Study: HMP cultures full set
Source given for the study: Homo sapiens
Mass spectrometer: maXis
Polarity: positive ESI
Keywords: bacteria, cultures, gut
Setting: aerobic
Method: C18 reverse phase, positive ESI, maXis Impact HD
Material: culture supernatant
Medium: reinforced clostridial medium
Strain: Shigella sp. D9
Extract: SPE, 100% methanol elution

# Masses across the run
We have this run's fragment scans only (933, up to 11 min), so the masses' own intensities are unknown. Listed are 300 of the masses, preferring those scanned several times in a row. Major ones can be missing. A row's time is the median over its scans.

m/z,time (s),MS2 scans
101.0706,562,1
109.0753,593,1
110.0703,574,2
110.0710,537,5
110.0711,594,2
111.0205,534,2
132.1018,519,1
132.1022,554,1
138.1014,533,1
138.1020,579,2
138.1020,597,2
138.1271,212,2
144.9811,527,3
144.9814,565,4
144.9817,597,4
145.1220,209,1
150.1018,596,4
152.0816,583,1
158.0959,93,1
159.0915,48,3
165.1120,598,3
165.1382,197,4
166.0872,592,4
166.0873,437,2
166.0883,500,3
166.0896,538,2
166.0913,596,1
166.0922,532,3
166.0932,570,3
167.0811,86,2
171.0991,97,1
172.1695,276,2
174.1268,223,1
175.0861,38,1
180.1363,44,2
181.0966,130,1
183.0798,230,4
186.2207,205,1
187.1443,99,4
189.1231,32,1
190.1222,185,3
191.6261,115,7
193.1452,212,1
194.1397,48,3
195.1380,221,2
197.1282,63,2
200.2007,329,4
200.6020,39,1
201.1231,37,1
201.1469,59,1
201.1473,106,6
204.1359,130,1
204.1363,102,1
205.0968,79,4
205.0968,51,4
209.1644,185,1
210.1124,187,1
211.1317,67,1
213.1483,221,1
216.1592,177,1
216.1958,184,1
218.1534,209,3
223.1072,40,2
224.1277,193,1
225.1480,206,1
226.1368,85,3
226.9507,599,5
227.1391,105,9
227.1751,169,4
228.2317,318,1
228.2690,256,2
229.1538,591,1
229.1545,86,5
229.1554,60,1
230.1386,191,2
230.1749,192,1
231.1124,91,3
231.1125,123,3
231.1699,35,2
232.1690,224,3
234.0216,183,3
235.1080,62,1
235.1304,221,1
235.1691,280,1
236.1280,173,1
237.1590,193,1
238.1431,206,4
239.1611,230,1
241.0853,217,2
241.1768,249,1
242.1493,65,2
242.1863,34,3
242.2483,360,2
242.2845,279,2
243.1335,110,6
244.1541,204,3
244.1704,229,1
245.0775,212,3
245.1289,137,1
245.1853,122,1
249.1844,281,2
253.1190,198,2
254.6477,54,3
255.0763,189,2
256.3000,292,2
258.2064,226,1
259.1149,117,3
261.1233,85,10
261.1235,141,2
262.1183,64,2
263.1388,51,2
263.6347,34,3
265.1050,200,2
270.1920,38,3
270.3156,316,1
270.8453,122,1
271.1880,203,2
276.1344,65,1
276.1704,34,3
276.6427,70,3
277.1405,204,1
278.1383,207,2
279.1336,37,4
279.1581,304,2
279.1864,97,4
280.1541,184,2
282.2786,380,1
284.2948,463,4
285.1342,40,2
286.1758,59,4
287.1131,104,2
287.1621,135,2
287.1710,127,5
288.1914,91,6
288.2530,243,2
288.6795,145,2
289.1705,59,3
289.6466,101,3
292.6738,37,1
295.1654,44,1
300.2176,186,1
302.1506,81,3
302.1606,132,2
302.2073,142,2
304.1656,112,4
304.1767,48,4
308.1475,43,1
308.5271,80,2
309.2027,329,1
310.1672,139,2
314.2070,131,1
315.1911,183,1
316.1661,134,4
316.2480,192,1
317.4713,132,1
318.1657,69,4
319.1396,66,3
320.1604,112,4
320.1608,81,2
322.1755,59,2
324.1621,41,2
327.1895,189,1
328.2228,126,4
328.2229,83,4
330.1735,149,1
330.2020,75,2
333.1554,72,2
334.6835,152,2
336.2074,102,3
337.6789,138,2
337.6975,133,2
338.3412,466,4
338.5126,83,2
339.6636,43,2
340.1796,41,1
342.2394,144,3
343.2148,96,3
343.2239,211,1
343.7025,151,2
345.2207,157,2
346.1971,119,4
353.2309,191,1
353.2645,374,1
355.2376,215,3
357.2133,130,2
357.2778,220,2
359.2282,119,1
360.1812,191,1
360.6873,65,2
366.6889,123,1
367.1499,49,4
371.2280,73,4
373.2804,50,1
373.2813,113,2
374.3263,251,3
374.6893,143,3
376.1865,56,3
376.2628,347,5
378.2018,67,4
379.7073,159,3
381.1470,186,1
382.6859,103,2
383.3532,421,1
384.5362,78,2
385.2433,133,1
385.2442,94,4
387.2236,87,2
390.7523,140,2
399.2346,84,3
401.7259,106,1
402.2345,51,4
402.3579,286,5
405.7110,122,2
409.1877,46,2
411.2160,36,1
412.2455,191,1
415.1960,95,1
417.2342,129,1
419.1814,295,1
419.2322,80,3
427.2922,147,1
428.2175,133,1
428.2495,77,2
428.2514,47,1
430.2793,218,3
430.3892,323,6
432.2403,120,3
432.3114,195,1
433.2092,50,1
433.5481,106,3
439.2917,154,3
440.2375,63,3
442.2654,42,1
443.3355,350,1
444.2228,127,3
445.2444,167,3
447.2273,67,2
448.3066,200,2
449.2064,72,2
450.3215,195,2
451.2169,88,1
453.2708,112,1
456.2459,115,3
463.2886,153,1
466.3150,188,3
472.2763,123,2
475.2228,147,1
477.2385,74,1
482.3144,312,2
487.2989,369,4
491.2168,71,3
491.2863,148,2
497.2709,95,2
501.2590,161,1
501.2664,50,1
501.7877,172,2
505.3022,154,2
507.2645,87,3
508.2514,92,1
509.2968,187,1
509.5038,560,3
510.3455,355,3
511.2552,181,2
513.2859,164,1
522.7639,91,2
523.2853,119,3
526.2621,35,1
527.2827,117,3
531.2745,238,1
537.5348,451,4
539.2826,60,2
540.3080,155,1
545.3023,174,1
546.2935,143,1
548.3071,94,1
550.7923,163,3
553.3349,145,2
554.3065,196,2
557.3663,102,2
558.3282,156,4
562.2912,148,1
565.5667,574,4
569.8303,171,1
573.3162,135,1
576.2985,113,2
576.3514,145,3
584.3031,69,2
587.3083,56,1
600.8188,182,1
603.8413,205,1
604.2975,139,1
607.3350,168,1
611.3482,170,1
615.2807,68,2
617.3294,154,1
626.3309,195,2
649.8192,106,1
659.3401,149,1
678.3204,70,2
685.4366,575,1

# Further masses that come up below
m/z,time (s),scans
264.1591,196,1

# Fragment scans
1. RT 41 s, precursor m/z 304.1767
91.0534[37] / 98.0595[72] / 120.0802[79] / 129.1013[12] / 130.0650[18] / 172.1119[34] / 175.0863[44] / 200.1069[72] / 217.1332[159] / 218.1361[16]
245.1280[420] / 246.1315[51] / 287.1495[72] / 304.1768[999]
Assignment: [M+H]+ of C15H21N5O2; probably N=C(N)NCCCC1NC(=O)C(Cc2ccccc2)NC1=O or a near isomer. (p = 0.75).
Peaks:
  91.0534: C7H7+
  98.0595: C5H8NO+
  130.0650: C9H8N+
  172.1119: C12H14N+
  175.0863: C10H11N2O+
  200.1069: C13H14NO+
  217.1332: C13H17N2O+ (C2H5N3O lost)
  245.1280: C14H17N2O2+ (CH5N3 lost)
  287.1495: C15H19N4O2+ (NH3 lost)
  304.1768: C15H22N5O2+ (precursor)

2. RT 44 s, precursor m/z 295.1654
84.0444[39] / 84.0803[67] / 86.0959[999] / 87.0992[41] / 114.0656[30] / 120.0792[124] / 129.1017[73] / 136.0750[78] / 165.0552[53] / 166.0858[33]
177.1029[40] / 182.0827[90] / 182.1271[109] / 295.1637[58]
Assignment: Tentatively H-Leu-Tyr-OH, CC(C)CC(N)C(=O)NC(Cc1ccc(O)cc1)C(=O)O or a related isomer (C15H22N2O4, [M+H]+). (p = 0.65). Class: Carboxylic acids and derivatives.
Peaks:
  84.0803: C5H10N+
  86.0959: C5H12N+
  129.1017: C6H13N2O+
  136.0750: C8H10NO+
  295.1637: C15H23N2O4+ (precursor)

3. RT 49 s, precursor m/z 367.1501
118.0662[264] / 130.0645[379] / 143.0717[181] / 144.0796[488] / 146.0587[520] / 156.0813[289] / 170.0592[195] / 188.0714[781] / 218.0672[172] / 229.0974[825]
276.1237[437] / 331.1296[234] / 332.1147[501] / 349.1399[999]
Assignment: [M+H]+ of C17H22N2O7; probably 1-beta-D-Glucopyranosyl-L-tryptophan, NC(Cc1cn(C2OC(CO)C(O)C(O)C2O)c2ccccc12)C(=O)O or a near isomer. (p = 0.83).
Peaks:
  130.0645: C9H8N+
  143.0717: C10H9N+•
  144.0796: C10H10N+
  146.0587: C9H8NO+
  170.0592: C11H8NO+
  218.0672: C11H10N2O3+•
  229.0974: C13H13N2O2+
  276.1237: C15H18NO4+ (C2H5NO3 lost)
  331.1296: C17H19N2O5+ (2 H2O lost)
  349.1399: C17H21N2O6+ (H2O lost)

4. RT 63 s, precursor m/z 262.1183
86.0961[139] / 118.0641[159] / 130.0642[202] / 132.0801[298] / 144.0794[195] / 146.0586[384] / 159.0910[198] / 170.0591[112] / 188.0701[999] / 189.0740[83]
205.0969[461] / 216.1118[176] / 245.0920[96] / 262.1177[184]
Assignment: Tentatively Glycyl-tryptophan, NCC(=O)NC(Cc1c[nH]c2ccccc12)C(=O)O or a related isomer (C13H15N3O3, [M+H]+). (p = 0.67).
Peaks:
  86.0961: C5H12N+
  118.0641: C8H8N+
  130.0642: C9H8N+
  132.0801: C9H10N+
  144.0794: C10H10N+
  146.0586: C9H8NO+
  159.0910: C10H11N2+
  170.0591: C11H8NO+ (C2H8N2O2 lost)
  188.0701: C11H10NO2+ (C2H6N2O lost)
  205.0969: C11H13N2O2+ (C2H3NO lost)
  216.1118: C12H14N3O+ (CH2O2 lost)
  245.0920: C13H13N2O3+ (NH3 lost)
  262.1177: C13H16N3O3+ (precursor)

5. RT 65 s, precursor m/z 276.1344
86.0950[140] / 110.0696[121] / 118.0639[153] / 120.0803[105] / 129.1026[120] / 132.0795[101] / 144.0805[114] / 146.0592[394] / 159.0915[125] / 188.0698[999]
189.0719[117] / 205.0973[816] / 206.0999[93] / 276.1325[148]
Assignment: Tentatively Alanyl-tryptophan, CC(N)C(=O)NC(Cc1c[nH]c2ccccc12)C(=O)O or a related isomer (C14H17N3O3, [M+H]+). (p = 0.67).
Peaks:
  86.0950: C5H12N+
  110.0696: C5H8N3+
  118.0639: C8H8N+
  129.1026: C6H13N2O+
  132.0795: C9H10N+
  144.0805: C10H10N+
  146.0592: C9H8NO+
  159.0915: C10H11N2+
  188.0698: C11H10NO2+ (C3H8N2O lost)
  205.0973: C11H13N2O2+ (C3H5NO lost)
  276.1325: C14H18N3O3+ (precursor)

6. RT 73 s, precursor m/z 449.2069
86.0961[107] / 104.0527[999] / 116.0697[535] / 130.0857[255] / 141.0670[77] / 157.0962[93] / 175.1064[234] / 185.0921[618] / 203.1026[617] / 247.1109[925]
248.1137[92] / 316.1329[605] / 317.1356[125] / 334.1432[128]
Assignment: [M+H]+ of C18H32N4O7S; probably CSCCC(NC(=O)C(NC(=O)C(N)C(C)O)C(C)O)C(=O)N1CCCC1C(=O)O or a near isomer. (p = 0.78). Class: Carboxylic acids and derivatives.
Peaks:
  86.0961: C5H12N+
  104.0527: C4H10NS+
  116.0697: C5H10NO2+
  130.0857: C6H12NO2+
  157.0962: C7H13N2O2+
  175.1064: C7H15N2O3+
  185.0921: C8H13N2O3+
  203.1026: C8H15N2O4+
  247.1109: C10H19N2O3S+

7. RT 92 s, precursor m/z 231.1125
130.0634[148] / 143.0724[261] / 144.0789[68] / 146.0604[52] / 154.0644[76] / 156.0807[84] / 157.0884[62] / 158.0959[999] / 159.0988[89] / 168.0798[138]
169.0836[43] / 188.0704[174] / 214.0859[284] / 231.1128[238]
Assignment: Tetrahydroharman-3-carboxylic acid, C13H14N2O2, [M+H]+, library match (level 2). SMILES CC1NC(C(=O)O)Cc2c1[nH]c1ccccc21. Belongs to Alkaloids and derivatives / Harmala alkaloids.
Peaks:
  130.0634: C9H8N+ indolylmethyl (quinolinium)
  143.0724: C10H9N+•
  144.0789: C10H10N+ (C3H5NO2 lost)
  146.0604: C9H8NO+ (C4H7NO lost)
  154.0644: C11H8N+ (C2H7NO2 lost)
  156.0807: C11H10N+ (C2H5NO2 lost)
  158.0959: C11H12N+ (C2H3NO2 lost)
  168.0798: C12H10N+ (CH5NO2 lost)
  188.0704: C11H10NO2+ (C2H5N lost)
  214.0859: C13H12NO2+ (NH3 lost)
  231.1128: C13H15N2O2+ (precursor)

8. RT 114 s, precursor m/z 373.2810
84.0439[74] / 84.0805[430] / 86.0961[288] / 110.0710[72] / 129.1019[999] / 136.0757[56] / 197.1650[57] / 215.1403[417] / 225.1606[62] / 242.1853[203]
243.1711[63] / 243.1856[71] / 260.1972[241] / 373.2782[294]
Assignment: Tentatively Lys-Ile-Leu, CCC(C)C(NC(=O)C(N)CCCCN)C(=O)NC(CC(C)C)C(=O)O or a related isomer (C18H36N4O4, [M+H]+). (p = 0.52). Class: Polypeptides.
Peaks:
  84.0439: C4H6NO+
  84.0805: C5H10N+
  86.0961: C5H12N+
  110.0710: C5H8N3+
  129.1019: C6H13N2O+
  136.0757: C8H10NO+
  197.1650: C11H21N2O+
  215.1403: C15H19O+
  242.1853: C12H24N3O2+
  243.1856: C16H23N2+
  373.2782: C18H37N4O4+ (precursor)

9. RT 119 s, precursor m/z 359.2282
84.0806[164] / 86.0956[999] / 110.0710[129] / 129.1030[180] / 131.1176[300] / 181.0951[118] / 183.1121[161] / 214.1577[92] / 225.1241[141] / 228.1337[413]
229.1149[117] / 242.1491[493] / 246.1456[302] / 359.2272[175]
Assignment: Tentatively Ile-Gln-Val, CCC(C)C(N)C(=O)NC(CCC(N)=O)C(=O)NC(C(=O)O)C(C)C or a related isomer (C16H30N4O5, [M+H]+). (p = 0.52). Class: Carboxylic acids and derivatives.
Peaks:
  84.0806: C5H10N+
  86.0956: C5H12N+
  110.0710: C5H8N3+
  131.1176: C6H15N2O+
  181.0951: C9H13N2O2+
  183.1121: C9H15N2O2+
  214.1577: C15H20N+
  225.1241: C14H15N3+•
  228.1337: C10H18N3O3+
  242.1491: C11H20N3O3+
  359.2272: C16H31N4O5+ (precursor)
Chance of each structure for C16H30N4O5 [M+H]+:
  Ile-Gln-Val, CCC(C)C(N)C(=O)NC(CCC(N)=O)C(=O)NC(C(=O)O)C(C)C 0.38
  Leu-Gln-Val, CC(C)CC(N)C(=O)NC(CCC(N)=O)C(=O)NC(C(=O)O)C(C)C 0.11
  none of these 0.51

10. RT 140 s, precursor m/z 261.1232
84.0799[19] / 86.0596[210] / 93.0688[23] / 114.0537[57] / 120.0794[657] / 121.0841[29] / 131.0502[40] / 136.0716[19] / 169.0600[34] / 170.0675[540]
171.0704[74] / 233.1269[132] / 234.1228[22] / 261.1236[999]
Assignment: Formula C14H16N2O3, ion [M+H]+. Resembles cyclo(Phe-4-Hyp) (O=C1NC(Cc2ccccc2)C(=O)N2CC(O)CC12) but not peak for peak; possibly an isomer.
Peaks:
  114.0537: C5H8NO2+
  170.0675: C7H10N2O3+•
  233.1269: C13H17N2O2+ (CO lost)
  261.1236: C14H17N2O3+ (precursor)

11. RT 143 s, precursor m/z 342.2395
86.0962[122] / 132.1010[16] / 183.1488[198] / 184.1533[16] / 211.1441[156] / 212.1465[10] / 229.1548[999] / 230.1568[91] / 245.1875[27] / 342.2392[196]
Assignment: [M+H]+, C17H31N3O4, CCC(C)C(N)C(=O)N1CCCC1C(=O)NC(C(=O)O)C(C)CC, diprotin A [level 2] Regioisomers cannot be ruled out by MS2.
Peaks:
  86.0962: C5H12N+
  132.1010: C6H14NO2+
  183.1488: C10H19N2O+
  211.1441: C11H19N2O2+
  229.1548: C11H21N2O3+
  342.2392: C17H32N3O4+ (precursor)

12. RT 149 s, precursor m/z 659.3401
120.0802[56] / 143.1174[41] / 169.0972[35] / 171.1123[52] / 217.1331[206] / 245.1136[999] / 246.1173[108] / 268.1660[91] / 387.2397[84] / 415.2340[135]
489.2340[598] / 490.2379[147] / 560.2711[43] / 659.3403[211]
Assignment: [M+H]+ of C32H46N6O9; probably CC(NC(=O)C(N)C(C)C)C(=O)N1CCCC1C(=O)NC(Cc1ccccc1)C(=O)N1CCCC1C(=O)NC(CCC(=O)O)C(=O)O or a near isomer. (p = 0.79). Class: Carboxylic acids and derivatives.
Peaks:
  143.1174: C7H15N2O+
  171.1123: C8H15N2O2+
  217.1331: C13H17N2O+
  659.3403: C32H47N6O9+ (precursor)

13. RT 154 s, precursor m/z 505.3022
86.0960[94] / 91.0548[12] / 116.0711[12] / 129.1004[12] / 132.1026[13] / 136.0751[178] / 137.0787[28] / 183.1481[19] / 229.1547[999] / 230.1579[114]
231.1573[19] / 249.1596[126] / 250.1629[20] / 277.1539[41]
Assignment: Tentatively CCC(C)C(NC(=O)C1CCCN1C(=O)C(NC(=O)C(N)Cc1ccc(O)cc1)C(C)CC)C(=O)O or a related isomer (C26H40N4O6, [M+H]+). (p = 0.53). Class: Polypeptides.
Peaks:
  86.0960: C5H12N+
  136.0751: C8H10NO+
  229.1547: C11H21N2O3+
  249.1596: C14H21N2O2+
  277.1539: C15H21N2O3+
Chance of each structure for C26H40N4O6 [M+H]+:
  CCC(C)C(NC(=O)C1CCCN1C(=O)C(NC(=O)C(N)Cc1ccc(O)cc1)C(C)CC)C(=O)O 0.38
  CCC(C)C(NC(=O)C1CCCN1C(=O)C(CC(C)C)NC(=O)C(N)Cc1ccc(O)cc1)C(=O)O (in silico) 0.03
  CCC(C)C(NC(=O)C(N)Cc1ccc(O)cc1)C(=O)N1CCCC1C(=O)NC(CC(C)C)C(=O)O (in silico) 0.03
  none of these 0.56

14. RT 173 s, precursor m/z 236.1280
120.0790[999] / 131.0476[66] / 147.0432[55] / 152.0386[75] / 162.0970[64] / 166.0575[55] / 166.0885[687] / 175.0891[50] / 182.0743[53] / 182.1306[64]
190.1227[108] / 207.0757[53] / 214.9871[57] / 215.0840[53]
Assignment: Phe-C4:0, CCCC(=O)NC(Cc1ccccc1)C(=O)O or a close isomer (C13H17NO3, [M+H]+). A better scan would help confirm this. (p = 0.92).
Peaks:
  131.0476: C9H7O+
  147.0432: C9H7O2+ (C4H11NO lost)
  190.1227: C12H16NO+ (CH2O2 lost)
Chance of each structure for C13H17NO3 [M+H]+:
  Phe-C4:0, CCCC(=O)NC(Cc1ccccc1)C(=O)O 0.20
  2-(2-methylpropanoylamino)-3-phenylpropanoic acid, CC(C)C(=O)NC(Cc1ccccc1)C(=O)O 0.07
  none of these 0.73

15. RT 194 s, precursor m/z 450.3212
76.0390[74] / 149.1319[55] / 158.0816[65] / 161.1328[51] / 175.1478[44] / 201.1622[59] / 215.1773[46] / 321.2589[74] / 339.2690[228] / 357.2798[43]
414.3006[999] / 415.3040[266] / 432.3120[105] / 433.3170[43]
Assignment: Level 3: C26H43NO5 | [M+H]+ | Glycoursodeoxycholic acid or isomer | C12(C)CCC(O)CC1CC(O)C1C2CCC2(C)C(C(C)CCC(=O)NCC(=O)O)CCC12 Alternative with the same formula: glycodeoxycholic acid (CC(CCC(=O)NCC(=O)O)C1CCC2C3CCC4CC(O)CCC4(C)C3CC(O)C12C). Compound class: Lipids and lipid-like molecules > Steroids and steroid derivatives.
Peaks:
  158.0816: C7H12NO3+
  161.1328: C12H17+
  175.1478: C13H19+
  201.1622: C15H21+
  215.1773: C16H23+
  339.2690: C24H35O+
  414.3006: C26H40NO3+ (2 H2O lost)
  432.3120: C26H42NO4+ (H2O lost)

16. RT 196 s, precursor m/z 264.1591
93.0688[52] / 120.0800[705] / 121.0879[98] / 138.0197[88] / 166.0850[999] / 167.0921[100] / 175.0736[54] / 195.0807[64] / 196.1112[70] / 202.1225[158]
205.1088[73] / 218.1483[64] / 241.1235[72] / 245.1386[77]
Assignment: Tentative: Phe-C6:0 (C15H21NO3, [M+H]+), CCCCCC(=O)NC(Cc1ccccc1)C(=O)O, or a close isomer.
Peaks:
  166.0850: C9H12NO2+ (C6H10O lost)
  167.0921: C9H13NO2+•

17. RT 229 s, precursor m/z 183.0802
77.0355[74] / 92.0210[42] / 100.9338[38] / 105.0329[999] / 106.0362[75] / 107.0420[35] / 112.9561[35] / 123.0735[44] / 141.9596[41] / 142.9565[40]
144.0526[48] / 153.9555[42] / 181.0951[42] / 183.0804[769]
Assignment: [M+H]+ of C13H10O, probably Benzophenone, O=C(c1ccccc1)c1ccccc1. (p = 0.86). Class: Benzene and substituted derivatives. A better scan would help confirm this.
Peaks:
  105.0329: C7H5O+ benzoyl
  183.0804: C13H11O+ (precursor)
Chance of each structure for C13H10O [M+H]+:
  Benzophenone, O=C(c1ccccc1)c1ccccc1 0.86
  none of these 0.14

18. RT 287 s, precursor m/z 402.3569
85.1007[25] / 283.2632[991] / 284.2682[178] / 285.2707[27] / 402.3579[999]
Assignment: [M]+ of C23H48NO4; probably 2-hexadecanoyloxyethyl-bis(2-hydroxyethyl)-methylazanium, CCCCCCCCCCCCCCCC(=O)OCC[N+](C)(CCO)CCO or a near isomer. (p = 0.70).
Peaks:
  283.2632: C18H35O2+
  402.3579: C23H48NO4+ (precursor)

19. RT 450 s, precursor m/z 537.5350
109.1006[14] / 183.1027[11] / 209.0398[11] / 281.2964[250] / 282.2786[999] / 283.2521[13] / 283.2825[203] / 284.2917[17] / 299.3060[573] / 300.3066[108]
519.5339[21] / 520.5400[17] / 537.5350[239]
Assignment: Tentatively N-[2-(hexadecanoylamino)ethyl]hexadecanamide, CCCCCCCCCCCCCCCC(=O)NCCNC(=O)CCCCCCCCCCCCCCC or a related isomer (C34H68N2O2, [M+H]+). (p = 0.68). Class: Fatty Acyls.
Peaks:
  282.2786: C18H36NO+
  299.3060: C18H39N2O+
  537.5350: C34H69N2O2+ (precursor)

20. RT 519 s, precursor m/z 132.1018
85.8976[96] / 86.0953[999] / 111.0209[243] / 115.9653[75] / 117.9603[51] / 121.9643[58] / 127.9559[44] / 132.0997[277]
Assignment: Tentatively Leucine, CC(C)CC(N)C(=O)O or a related isomer (C6H13NO2, [M+H]+). (p = 0.54). Class: Carboxylic acids and derivatives. A better scan would help confirm this.
Peaks:
  86.0953: C5H12N+ (CH2O2 lost)
  132.0997: C6H14NO2+ (precursor)

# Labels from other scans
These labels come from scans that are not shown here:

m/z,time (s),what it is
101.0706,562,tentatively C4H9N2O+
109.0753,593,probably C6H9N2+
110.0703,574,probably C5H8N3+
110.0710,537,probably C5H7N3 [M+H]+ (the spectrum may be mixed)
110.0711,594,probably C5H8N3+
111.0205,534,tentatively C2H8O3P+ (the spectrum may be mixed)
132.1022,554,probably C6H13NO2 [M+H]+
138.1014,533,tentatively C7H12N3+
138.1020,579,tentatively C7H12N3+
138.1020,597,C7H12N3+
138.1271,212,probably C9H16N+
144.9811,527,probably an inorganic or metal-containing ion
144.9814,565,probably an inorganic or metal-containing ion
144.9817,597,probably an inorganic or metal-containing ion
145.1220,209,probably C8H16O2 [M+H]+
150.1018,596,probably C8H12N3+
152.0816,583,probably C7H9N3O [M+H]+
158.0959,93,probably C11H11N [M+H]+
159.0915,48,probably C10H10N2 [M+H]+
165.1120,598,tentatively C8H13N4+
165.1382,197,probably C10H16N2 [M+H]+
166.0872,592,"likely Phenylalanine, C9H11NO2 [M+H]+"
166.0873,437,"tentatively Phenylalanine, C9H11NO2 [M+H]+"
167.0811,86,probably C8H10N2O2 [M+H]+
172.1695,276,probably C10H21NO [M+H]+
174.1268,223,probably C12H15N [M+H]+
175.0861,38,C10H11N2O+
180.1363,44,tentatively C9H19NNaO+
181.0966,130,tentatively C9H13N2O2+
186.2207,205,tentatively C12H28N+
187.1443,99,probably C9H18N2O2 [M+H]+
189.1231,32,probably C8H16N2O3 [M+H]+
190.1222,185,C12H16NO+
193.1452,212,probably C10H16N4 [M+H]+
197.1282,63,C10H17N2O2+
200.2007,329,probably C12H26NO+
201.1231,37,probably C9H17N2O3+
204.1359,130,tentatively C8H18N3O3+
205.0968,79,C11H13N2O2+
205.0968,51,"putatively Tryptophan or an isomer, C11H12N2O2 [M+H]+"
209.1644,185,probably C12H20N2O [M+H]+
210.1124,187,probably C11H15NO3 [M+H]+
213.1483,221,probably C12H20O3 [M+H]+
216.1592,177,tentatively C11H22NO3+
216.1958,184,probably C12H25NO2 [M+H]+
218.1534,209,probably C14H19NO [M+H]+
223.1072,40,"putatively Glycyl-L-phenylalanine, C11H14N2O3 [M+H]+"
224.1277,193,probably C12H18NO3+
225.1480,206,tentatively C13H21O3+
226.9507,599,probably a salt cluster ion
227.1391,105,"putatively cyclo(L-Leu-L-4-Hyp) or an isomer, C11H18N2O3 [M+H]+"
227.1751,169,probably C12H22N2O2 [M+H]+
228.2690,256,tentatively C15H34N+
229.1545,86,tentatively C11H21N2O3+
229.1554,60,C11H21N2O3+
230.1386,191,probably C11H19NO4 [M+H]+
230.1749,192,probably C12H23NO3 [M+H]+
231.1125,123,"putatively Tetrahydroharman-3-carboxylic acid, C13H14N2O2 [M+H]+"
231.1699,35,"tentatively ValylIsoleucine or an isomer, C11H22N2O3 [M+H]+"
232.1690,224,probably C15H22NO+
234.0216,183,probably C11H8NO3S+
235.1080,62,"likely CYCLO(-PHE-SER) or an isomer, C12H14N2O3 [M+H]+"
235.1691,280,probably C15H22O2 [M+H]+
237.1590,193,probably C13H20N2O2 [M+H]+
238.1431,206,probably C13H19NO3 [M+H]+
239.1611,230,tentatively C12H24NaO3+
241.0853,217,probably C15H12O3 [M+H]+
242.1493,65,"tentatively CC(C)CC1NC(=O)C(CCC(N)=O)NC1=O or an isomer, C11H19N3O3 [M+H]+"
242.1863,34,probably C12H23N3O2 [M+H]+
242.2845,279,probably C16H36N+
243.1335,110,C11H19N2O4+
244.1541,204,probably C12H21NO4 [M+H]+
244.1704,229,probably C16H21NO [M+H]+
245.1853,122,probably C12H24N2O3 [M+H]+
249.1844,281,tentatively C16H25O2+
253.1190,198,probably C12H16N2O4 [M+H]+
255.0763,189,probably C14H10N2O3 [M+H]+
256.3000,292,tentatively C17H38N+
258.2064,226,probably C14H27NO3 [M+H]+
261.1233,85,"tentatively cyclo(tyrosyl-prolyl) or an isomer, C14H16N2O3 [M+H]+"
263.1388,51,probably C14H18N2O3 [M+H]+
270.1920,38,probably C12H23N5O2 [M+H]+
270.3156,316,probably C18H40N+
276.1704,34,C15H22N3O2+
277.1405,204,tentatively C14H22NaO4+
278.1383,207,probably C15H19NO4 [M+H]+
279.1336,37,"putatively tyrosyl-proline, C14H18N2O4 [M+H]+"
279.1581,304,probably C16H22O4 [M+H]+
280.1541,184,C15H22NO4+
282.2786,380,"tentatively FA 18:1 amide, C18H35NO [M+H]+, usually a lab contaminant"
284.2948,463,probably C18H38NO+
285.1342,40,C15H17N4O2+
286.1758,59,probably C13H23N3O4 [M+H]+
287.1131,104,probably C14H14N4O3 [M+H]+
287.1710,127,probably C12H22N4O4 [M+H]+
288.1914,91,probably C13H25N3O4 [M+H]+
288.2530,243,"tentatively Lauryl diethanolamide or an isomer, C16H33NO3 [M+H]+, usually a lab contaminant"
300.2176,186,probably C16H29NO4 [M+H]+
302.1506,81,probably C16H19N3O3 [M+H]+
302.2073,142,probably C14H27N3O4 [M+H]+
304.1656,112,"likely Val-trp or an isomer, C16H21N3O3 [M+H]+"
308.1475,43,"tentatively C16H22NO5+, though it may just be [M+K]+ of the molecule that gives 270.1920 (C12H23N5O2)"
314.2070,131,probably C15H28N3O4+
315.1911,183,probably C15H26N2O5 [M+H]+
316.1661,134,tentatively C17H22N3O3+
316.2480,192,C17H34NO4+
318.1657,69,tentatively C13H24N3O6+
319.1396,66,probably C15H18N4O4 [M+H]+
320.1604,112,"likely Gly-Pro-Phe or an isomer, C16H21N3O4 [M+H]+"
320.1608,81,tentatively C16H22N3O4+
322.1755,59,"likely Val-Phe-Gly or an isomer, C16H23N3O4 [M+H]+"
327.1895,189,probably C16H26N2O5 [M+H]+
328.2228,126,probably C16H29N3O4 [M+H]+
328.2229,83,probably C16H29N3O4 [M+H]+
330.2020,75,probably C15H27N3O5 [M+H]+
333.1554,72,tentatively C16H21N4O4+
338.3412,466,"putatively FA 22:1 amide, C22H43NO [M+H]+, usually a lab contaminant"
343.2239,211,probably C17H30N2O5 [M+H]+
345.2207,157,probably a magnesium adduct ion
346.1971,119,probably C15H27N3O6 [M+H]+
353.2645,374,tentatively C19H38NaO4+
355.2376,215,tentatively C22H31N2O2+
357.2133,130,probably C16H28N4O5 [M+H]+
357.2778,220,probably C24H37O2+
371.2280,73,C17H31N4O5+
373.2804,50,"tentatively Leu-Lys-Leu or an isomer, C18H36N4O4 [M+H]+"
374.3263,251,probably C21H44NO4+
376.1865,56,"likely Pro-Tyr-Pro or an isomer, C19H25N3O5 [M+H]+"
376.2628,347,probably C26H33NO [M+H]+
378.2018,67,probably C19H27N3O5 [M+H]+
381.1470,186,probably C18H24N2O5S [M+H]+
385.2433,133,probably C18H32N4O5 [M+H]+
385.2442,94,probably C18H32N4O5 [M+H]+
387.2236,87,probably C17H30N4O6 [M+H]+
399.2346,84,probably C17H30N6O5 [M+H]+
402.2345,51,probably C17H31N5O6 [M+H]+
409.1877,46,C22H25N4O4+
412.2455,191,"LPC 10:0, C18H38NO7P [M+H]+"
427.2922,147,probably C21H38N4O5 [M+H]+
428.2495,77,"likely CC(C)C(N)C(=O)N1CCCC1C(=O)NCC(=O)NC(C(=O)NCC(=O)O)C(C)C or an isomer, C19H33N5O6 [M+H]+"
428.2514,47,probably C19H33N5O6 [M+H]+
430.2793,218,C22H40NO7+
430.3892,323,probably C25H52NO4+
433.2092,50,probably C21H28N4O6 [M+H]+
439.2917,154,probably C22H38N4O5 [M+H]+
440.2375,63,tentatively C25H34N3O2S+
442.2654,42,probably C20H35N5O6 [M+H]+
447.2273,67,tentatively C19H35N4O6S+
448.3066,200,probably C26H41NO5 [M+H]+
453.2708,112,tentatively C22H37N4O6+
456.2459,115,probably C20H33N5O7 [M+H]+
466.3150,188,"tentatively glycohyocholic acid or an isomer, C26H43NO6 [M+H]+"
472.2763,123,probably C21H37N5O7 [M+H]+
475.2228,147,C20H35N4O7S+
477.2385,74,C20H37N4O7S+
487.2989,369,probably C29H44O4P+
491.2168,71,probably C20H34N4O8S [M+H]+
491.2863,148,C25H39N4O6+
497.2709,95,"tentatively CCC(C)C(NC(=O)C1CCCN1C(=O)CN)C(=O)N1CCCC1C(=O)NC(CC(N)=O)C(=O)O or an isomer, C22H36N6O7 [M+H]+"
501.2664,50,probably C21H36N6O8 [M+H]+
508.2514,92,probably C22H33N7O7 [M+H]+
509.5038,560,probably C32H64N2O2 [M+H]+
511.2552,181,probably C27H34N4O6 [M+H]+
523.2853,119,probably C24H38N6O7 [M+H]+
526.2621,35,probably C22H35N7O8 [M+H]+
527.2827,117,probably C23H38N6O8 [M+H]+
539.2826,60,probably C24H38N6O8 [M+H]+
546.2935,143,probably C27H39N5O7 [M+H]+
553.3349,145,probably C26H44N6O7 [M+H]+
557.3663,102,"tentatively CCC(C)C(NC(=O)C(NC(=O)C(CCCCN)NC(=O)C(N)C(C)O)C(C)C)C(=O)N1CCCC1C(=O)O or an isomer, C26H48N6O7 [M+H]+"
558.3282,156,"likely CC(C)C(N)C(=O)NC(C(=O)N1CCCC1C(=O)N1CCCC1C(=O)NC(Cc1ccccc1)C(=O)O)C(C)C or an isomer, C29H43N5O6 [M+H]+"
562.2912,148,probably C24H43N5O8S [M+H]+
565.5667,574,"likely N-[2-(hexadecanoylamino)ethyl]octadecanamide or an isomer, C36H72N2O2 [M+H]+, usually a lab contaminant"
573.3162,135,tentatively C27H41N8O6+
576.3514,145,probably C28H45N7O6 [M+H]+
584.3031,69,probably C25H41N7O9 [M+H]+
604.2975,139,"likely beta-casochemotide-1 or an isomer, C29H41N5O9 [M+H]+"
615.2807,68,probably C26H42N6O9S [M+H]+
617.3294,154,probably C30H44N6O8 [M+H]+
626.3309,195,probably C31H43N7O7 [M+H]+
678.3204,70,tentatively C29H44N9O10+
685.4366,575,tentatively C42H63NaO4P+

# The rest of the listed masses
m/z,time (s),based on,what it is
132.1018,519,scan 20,"tentatively Leucine or an isomer, C6H13NO2 [M+H]+"
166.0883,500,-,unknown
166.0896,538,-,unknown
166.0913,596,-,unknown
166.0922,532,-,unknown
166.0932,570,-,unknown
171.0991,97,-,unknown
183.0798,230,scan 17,"likely Benzophenone, C13H10O [M+H]+, usually a lab contaminant"
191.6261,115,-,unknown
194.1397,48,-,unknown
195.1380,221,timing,probably [M+H-H2O]+ of the molecule that gives 213.1483 (C12H20O3)
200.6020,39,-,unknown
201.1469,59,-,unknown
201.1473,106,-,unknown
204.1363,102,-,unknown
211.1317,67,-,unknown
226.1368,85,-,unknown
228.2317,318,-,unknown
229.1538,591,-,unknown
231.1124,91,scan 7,"putatively Tetrahydroharman-3-carboxylic acid, C13H14N2O2 [M+H]+"
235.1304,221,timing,probably [M+Na]+ of the molecule that gives 213.1483 (C12H20O3)
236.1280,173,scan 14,"likely Phe-C4:0 or an isomer, C13H17NO3 [M+H]+"
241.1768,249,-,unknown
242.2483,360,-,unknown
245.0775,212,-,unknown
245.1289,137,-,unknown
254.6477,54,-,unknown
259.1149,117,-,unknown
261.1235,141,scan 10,"tentatively cyclo(Phe-4-Hyp) or an isomer, C14H16N2O3 [M+H]+"
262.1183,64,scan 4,"tentatively Glycyl-tryptophan or an isomer, C13H15N3O3 [M+H]+"
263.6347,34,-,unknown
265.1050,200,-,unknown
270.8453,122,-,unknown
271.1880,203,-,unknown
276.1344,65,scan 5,"tentatively Alanyl-tryptophan or an isomer, C14H17N3O3 [M+H]+"
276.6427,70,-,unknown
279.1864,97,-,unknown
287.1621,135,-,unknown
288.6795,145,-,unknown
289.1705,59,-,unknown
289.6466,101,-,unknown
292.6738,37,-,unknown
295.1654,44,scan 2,"tentatively H-Leu-Tyr-OH or an isomer, C15H22N2O4 [M+H]+"
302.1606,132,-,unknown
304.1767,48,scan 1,"likely N=C(N)NCCCC1NC(=O)C(Cc2ccccc2)NC1=O or an isomer, C15H21N5O2 [M+H]+"
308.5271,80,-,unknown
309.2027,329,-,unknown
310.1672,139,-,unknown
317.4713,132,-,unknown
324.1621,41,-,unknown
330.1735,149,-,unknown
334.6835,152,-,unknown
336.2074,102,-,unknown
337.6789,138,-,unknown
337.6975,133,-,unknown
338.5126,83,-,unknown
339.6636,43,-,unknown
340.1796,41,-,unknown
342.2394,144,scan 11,"putatively diprotin A or an isomer, C17H31N3O4 [M+H]+"
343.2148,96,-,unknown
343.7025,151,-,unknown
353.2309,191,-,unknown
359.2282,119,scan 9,"tentatively Ile-Gln-Val or an isomer, C16H30N4O5 [M+H]+"
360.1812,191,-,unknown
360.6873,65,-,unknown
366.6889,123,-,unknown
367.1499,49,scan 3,"likely 1-beta-D-Glucopyranosyl-L-tryptophan or an isomer, C17H22N2O7 [M+H]+"
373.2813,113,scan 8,"tentatively Lys-Ile-Leu or an isomer, C18H36N4O4 [M+H]+"
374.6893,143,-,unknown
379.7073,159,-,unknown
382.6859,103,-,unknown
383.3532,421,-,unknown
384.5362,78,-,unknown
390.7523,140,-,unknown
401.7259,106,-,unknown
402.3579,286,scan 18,"likely 2-hexadecanoyloxyethyl-bis(2-hydroxyethyl)-methylazanium or an isomer, C23H48NO4 [M]+, usually a lab contaminant"
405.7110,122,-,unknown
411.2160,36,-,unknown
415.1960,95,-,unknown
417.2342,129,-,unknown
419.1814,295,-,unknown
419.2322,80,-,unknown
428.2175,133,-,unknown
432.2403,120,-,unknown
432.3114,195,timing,probably [M+H-H2O]+ of the molecule that gives 450.3215 (tentatively Glycoursodeoxycholic acid or an isomer)
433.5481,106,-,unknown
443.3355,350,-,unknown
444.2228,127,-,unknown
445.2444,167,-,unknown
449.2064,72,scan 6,"likely CSCCC(NC(=O)C(NC(=O)C(N)C(C)O)C(C)O)C(=O)N1CCCC1C(=O)O or an isomer, C18H32N4O7S [M+H]+"
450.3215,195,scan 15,"tentatively Glycoursodeoxycholic acid or an isomer, C26H43NO5 [M+H]+"
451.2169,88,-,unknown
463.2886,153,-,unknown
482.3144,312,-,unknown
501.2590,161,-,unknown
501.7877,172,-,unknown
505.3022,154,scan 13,"tentatively CCC(C)C(NC(=O)C1CCCN1C(=O)C(NC(=O)C(N)Cc1ccc(O)cc1)C(C)CC)C(=O)O or an isomer, C26H40N4O6 [M+H]+"
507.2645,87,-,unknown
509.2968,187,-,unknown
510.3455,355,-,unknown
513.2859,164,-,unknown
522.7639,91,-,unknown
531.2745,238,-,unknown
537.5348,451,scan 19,"tentatively N-[2-(hexadecanoylamino)ethyl]hexadecanamide or an isomer, C34H68N2O2 [M+H]+, usually a lab contaminant"
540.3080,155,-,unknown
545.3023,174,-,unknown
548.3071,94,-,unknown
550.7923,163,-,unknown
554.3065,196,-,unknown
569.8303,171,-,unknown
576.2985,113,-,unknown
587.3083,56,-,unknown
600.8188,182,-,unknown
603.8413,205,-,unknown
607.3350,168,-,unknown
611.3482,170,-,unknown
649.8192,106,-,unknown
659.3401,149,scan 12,"likely CC(NC(=O)C(N)C(C)C)C(=O)N1CCCC1C(=O)NC(Cc1ccccc1)C(=O)N1CCCC1C(=O)NC(CCC(=O)O)C(=O)O or an isomer, C32H46N6O9 [M+H]+"
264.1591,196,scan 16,"tentatively Phe-C6:0 or an isomer, C15H21NO3 [M+H]+"

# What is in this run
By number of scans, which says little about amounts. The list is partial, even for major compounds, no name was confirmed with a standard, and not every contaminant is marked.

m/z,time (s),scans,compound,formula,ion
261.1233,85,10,tentatively cyclo(tyrosyl-prolyl) or an isomer,C14H16N2O3,[M+H]+
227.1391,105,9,putatively cyclo(L-Leu-L-4-Hyp) or an isomer,C11H18N2O3,[M+H]+
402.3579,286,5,"likely 2-hexadecanoyloxyethyl-bis(2-hydroxyethyl)-methylazanium or an isomer, usually a lab contaminant",C23H48NO4,[M]+
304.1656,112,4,likely Val-trp or an isomer,C16H21N3O3,[M+H]+
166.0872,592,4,likely Phenylalanine,C9H11NO2,[M+H]+
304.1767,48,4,likely N=C(N)NCCCC1NC(=O)C(Cc2ccccc2)NC1=O or an isomer,C15H21N5O2,[M+H]+
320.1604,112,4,likely Gly-Pro-Phe or an isomer,C16H21N3O4,[M+H]+
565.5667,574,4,"likely N-[2-(hexadecanoylamino)ethyl]octadecanamide or an isomer, usually a lab contaminant",C36H72N2O2,[M+H]+
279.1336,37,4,putatively tyrosyl-proline,C14H18N2O4,[M+H]+
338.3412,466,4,"putatively FA 22:1 amide, usually a lab contaminant",C22H43NO,[M+H]+
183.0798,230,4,"likely Benzophenone, usually a lab contaminant",C13H10O,[M+H]+
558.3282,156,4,likely CC(C)C(N)C(=O)NC(C(=O)N1CCCC1C(=O)N1CCCC1C(=O)NC(Cc1ccccc1)C(=O)O)C(C)C or an isomer,C29H43N5O6,[M+H]+
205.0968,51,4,putatively Tryptophan or an isomer,C11H12N2O2,[M+H]+
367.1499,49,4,likely 1-beta-D-Glucopyranosyl-L-tryptophan or an isomer,C17H22N2O7,[M+H]+
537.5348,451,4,"tentatively N-[2-(hexadecanoylamino)ethyl]hexadecanamide or an isomer, usually a lab contaminant",C34H68N2O2,[M+H]+
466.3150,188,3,tentatively glycohyocholic acid or an isomer,C26H43NO6,[M+H]+
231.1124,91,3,putatively Tetrahydroharman-3-carboxylic acid,C13H14N2O2,[M+H]+
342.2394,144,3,putatively diprotin A or an isomer,C17H31N3O4,[M+H]+
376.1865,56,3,likely Pro-Tyr-Pro or an isomer,C19H25N3O5,[M+H]+
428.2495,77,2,likely CC(C)C(N)C(=O)N1CCCC1C(=O)NCC(=O)NC(C(=O)NCC(=O)O)C(C)C or an isomer,C19H33N5O6,[M+H]+
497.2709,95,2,tentatively CCC(C)C(NC(=O)C1CCCN1C(=O)CN)C(=O)N1CCCC1C(=O)NC(CC(N)=O)C(=O)O or an isomer,C22H36N6O7,[M+H]+
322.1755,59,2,likely Val-Phe-Gly or an isomer,C16H23N3O4,[M+H]+
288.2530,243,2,"tentatively Lauryl diethanolamide or an isomer, usually a lab contaminant",C16H33NO3,[M+H]+
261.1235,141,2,tentatively cyclo(Phe-4-Hyp) or an isomer,C14H16N2O3,[M+H]+
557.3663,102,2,tentatively CCC(C)C(NC(=O)C(NC(=O)C(CCCCN)NC(=O)C(N)C(C)O)C(C)C)C(=O)N1CCCC1C(=O)O or an isomer,C26H48N6O7,[M+H]+
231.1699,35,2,tentatively ValylIsoleucine or an isomer,C11H22N2O3,[M+H]+
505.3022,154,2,tentatively CCC(C)C(NC(=O)C1CCCN1C(=O)C(NC(=O)C(N)Cc1ccc(O)cc1)C(C)CC)C(=O)O or an isomer,C26H40N4O6,[M+H]+
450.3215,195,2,tentatively Glycoursodeoxycholic acid or an isomer,C26H43NO5,[M+H]+
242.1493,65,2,tentatively CC(C)CC1NC(=O)C(CCC(N)=O)NC1=O or an isomer,C11H19N3O3,[M+H]+
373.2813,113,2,tentatively Lys-Ile-Leu or an isomer,C18H36N4O4,[M+H]+
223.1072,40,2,putatively Glycyl-L-phenylalanine,C11H14N2O3,[M+H]+
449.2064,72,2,likely CSCCC(NC(=O)C(NC(=O)C(N)C(C)O)C(C)O)C(=O)N1CCCC1C(=O)O or an isomer,C18H32N4O7S,[M+H]+
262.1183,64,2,tentatively Glycyl-tryptophan or an isomer,C13H15N3O3,[M+H]+
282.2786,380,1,"tentatively FA 18:1 amide, usually a lab contaminant",C18H35NO,[M+H]+
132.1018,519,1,tentatively Leucine or an isomer,C6H13NO2,[M+H]+
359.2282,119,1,tentatively Ile-Gln-Val or an isomer,C16H30N4O5,[M+H]+
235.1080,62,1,likely CYCLO(-PHE-SER) or an isomer,C12H14N2O3,[M+H]+
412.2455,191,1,LPC 10:0,C18H38NO7P,[M+H]+
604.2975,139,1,likely beta-casochemotide-1 or an isomer,C29H41N5O9,[M+H]+
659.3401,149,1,likely CC(NC(=O)C(N)C(C)C)C(=O)N1CCCC1C(=O)NC(Cc1ccccc1)C(=O)N1CCCC1C(=O)NC(CCC(=O)O)C(=O)O or an isomer,C32H46N6O9,[M+H]+
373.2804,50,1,tentatively Leu-Lys-Leu or an isomer,C18H36N4O4,[M+H]+
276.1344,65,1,tentatively Alanyl-tryptophan or an isomer,C14H17N3O3,[M+H]+
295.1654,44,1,tentatively H-Leu-Tyr-OH or an isomer,C15H22N2O4,[M+H]+
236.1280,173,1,likely Phe-C4:0 or an isomer,C13H17NO3,[M+H]+
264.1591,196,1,tentatively Phe-C6:0 or an isomer,C15H21NO3,[M+H]+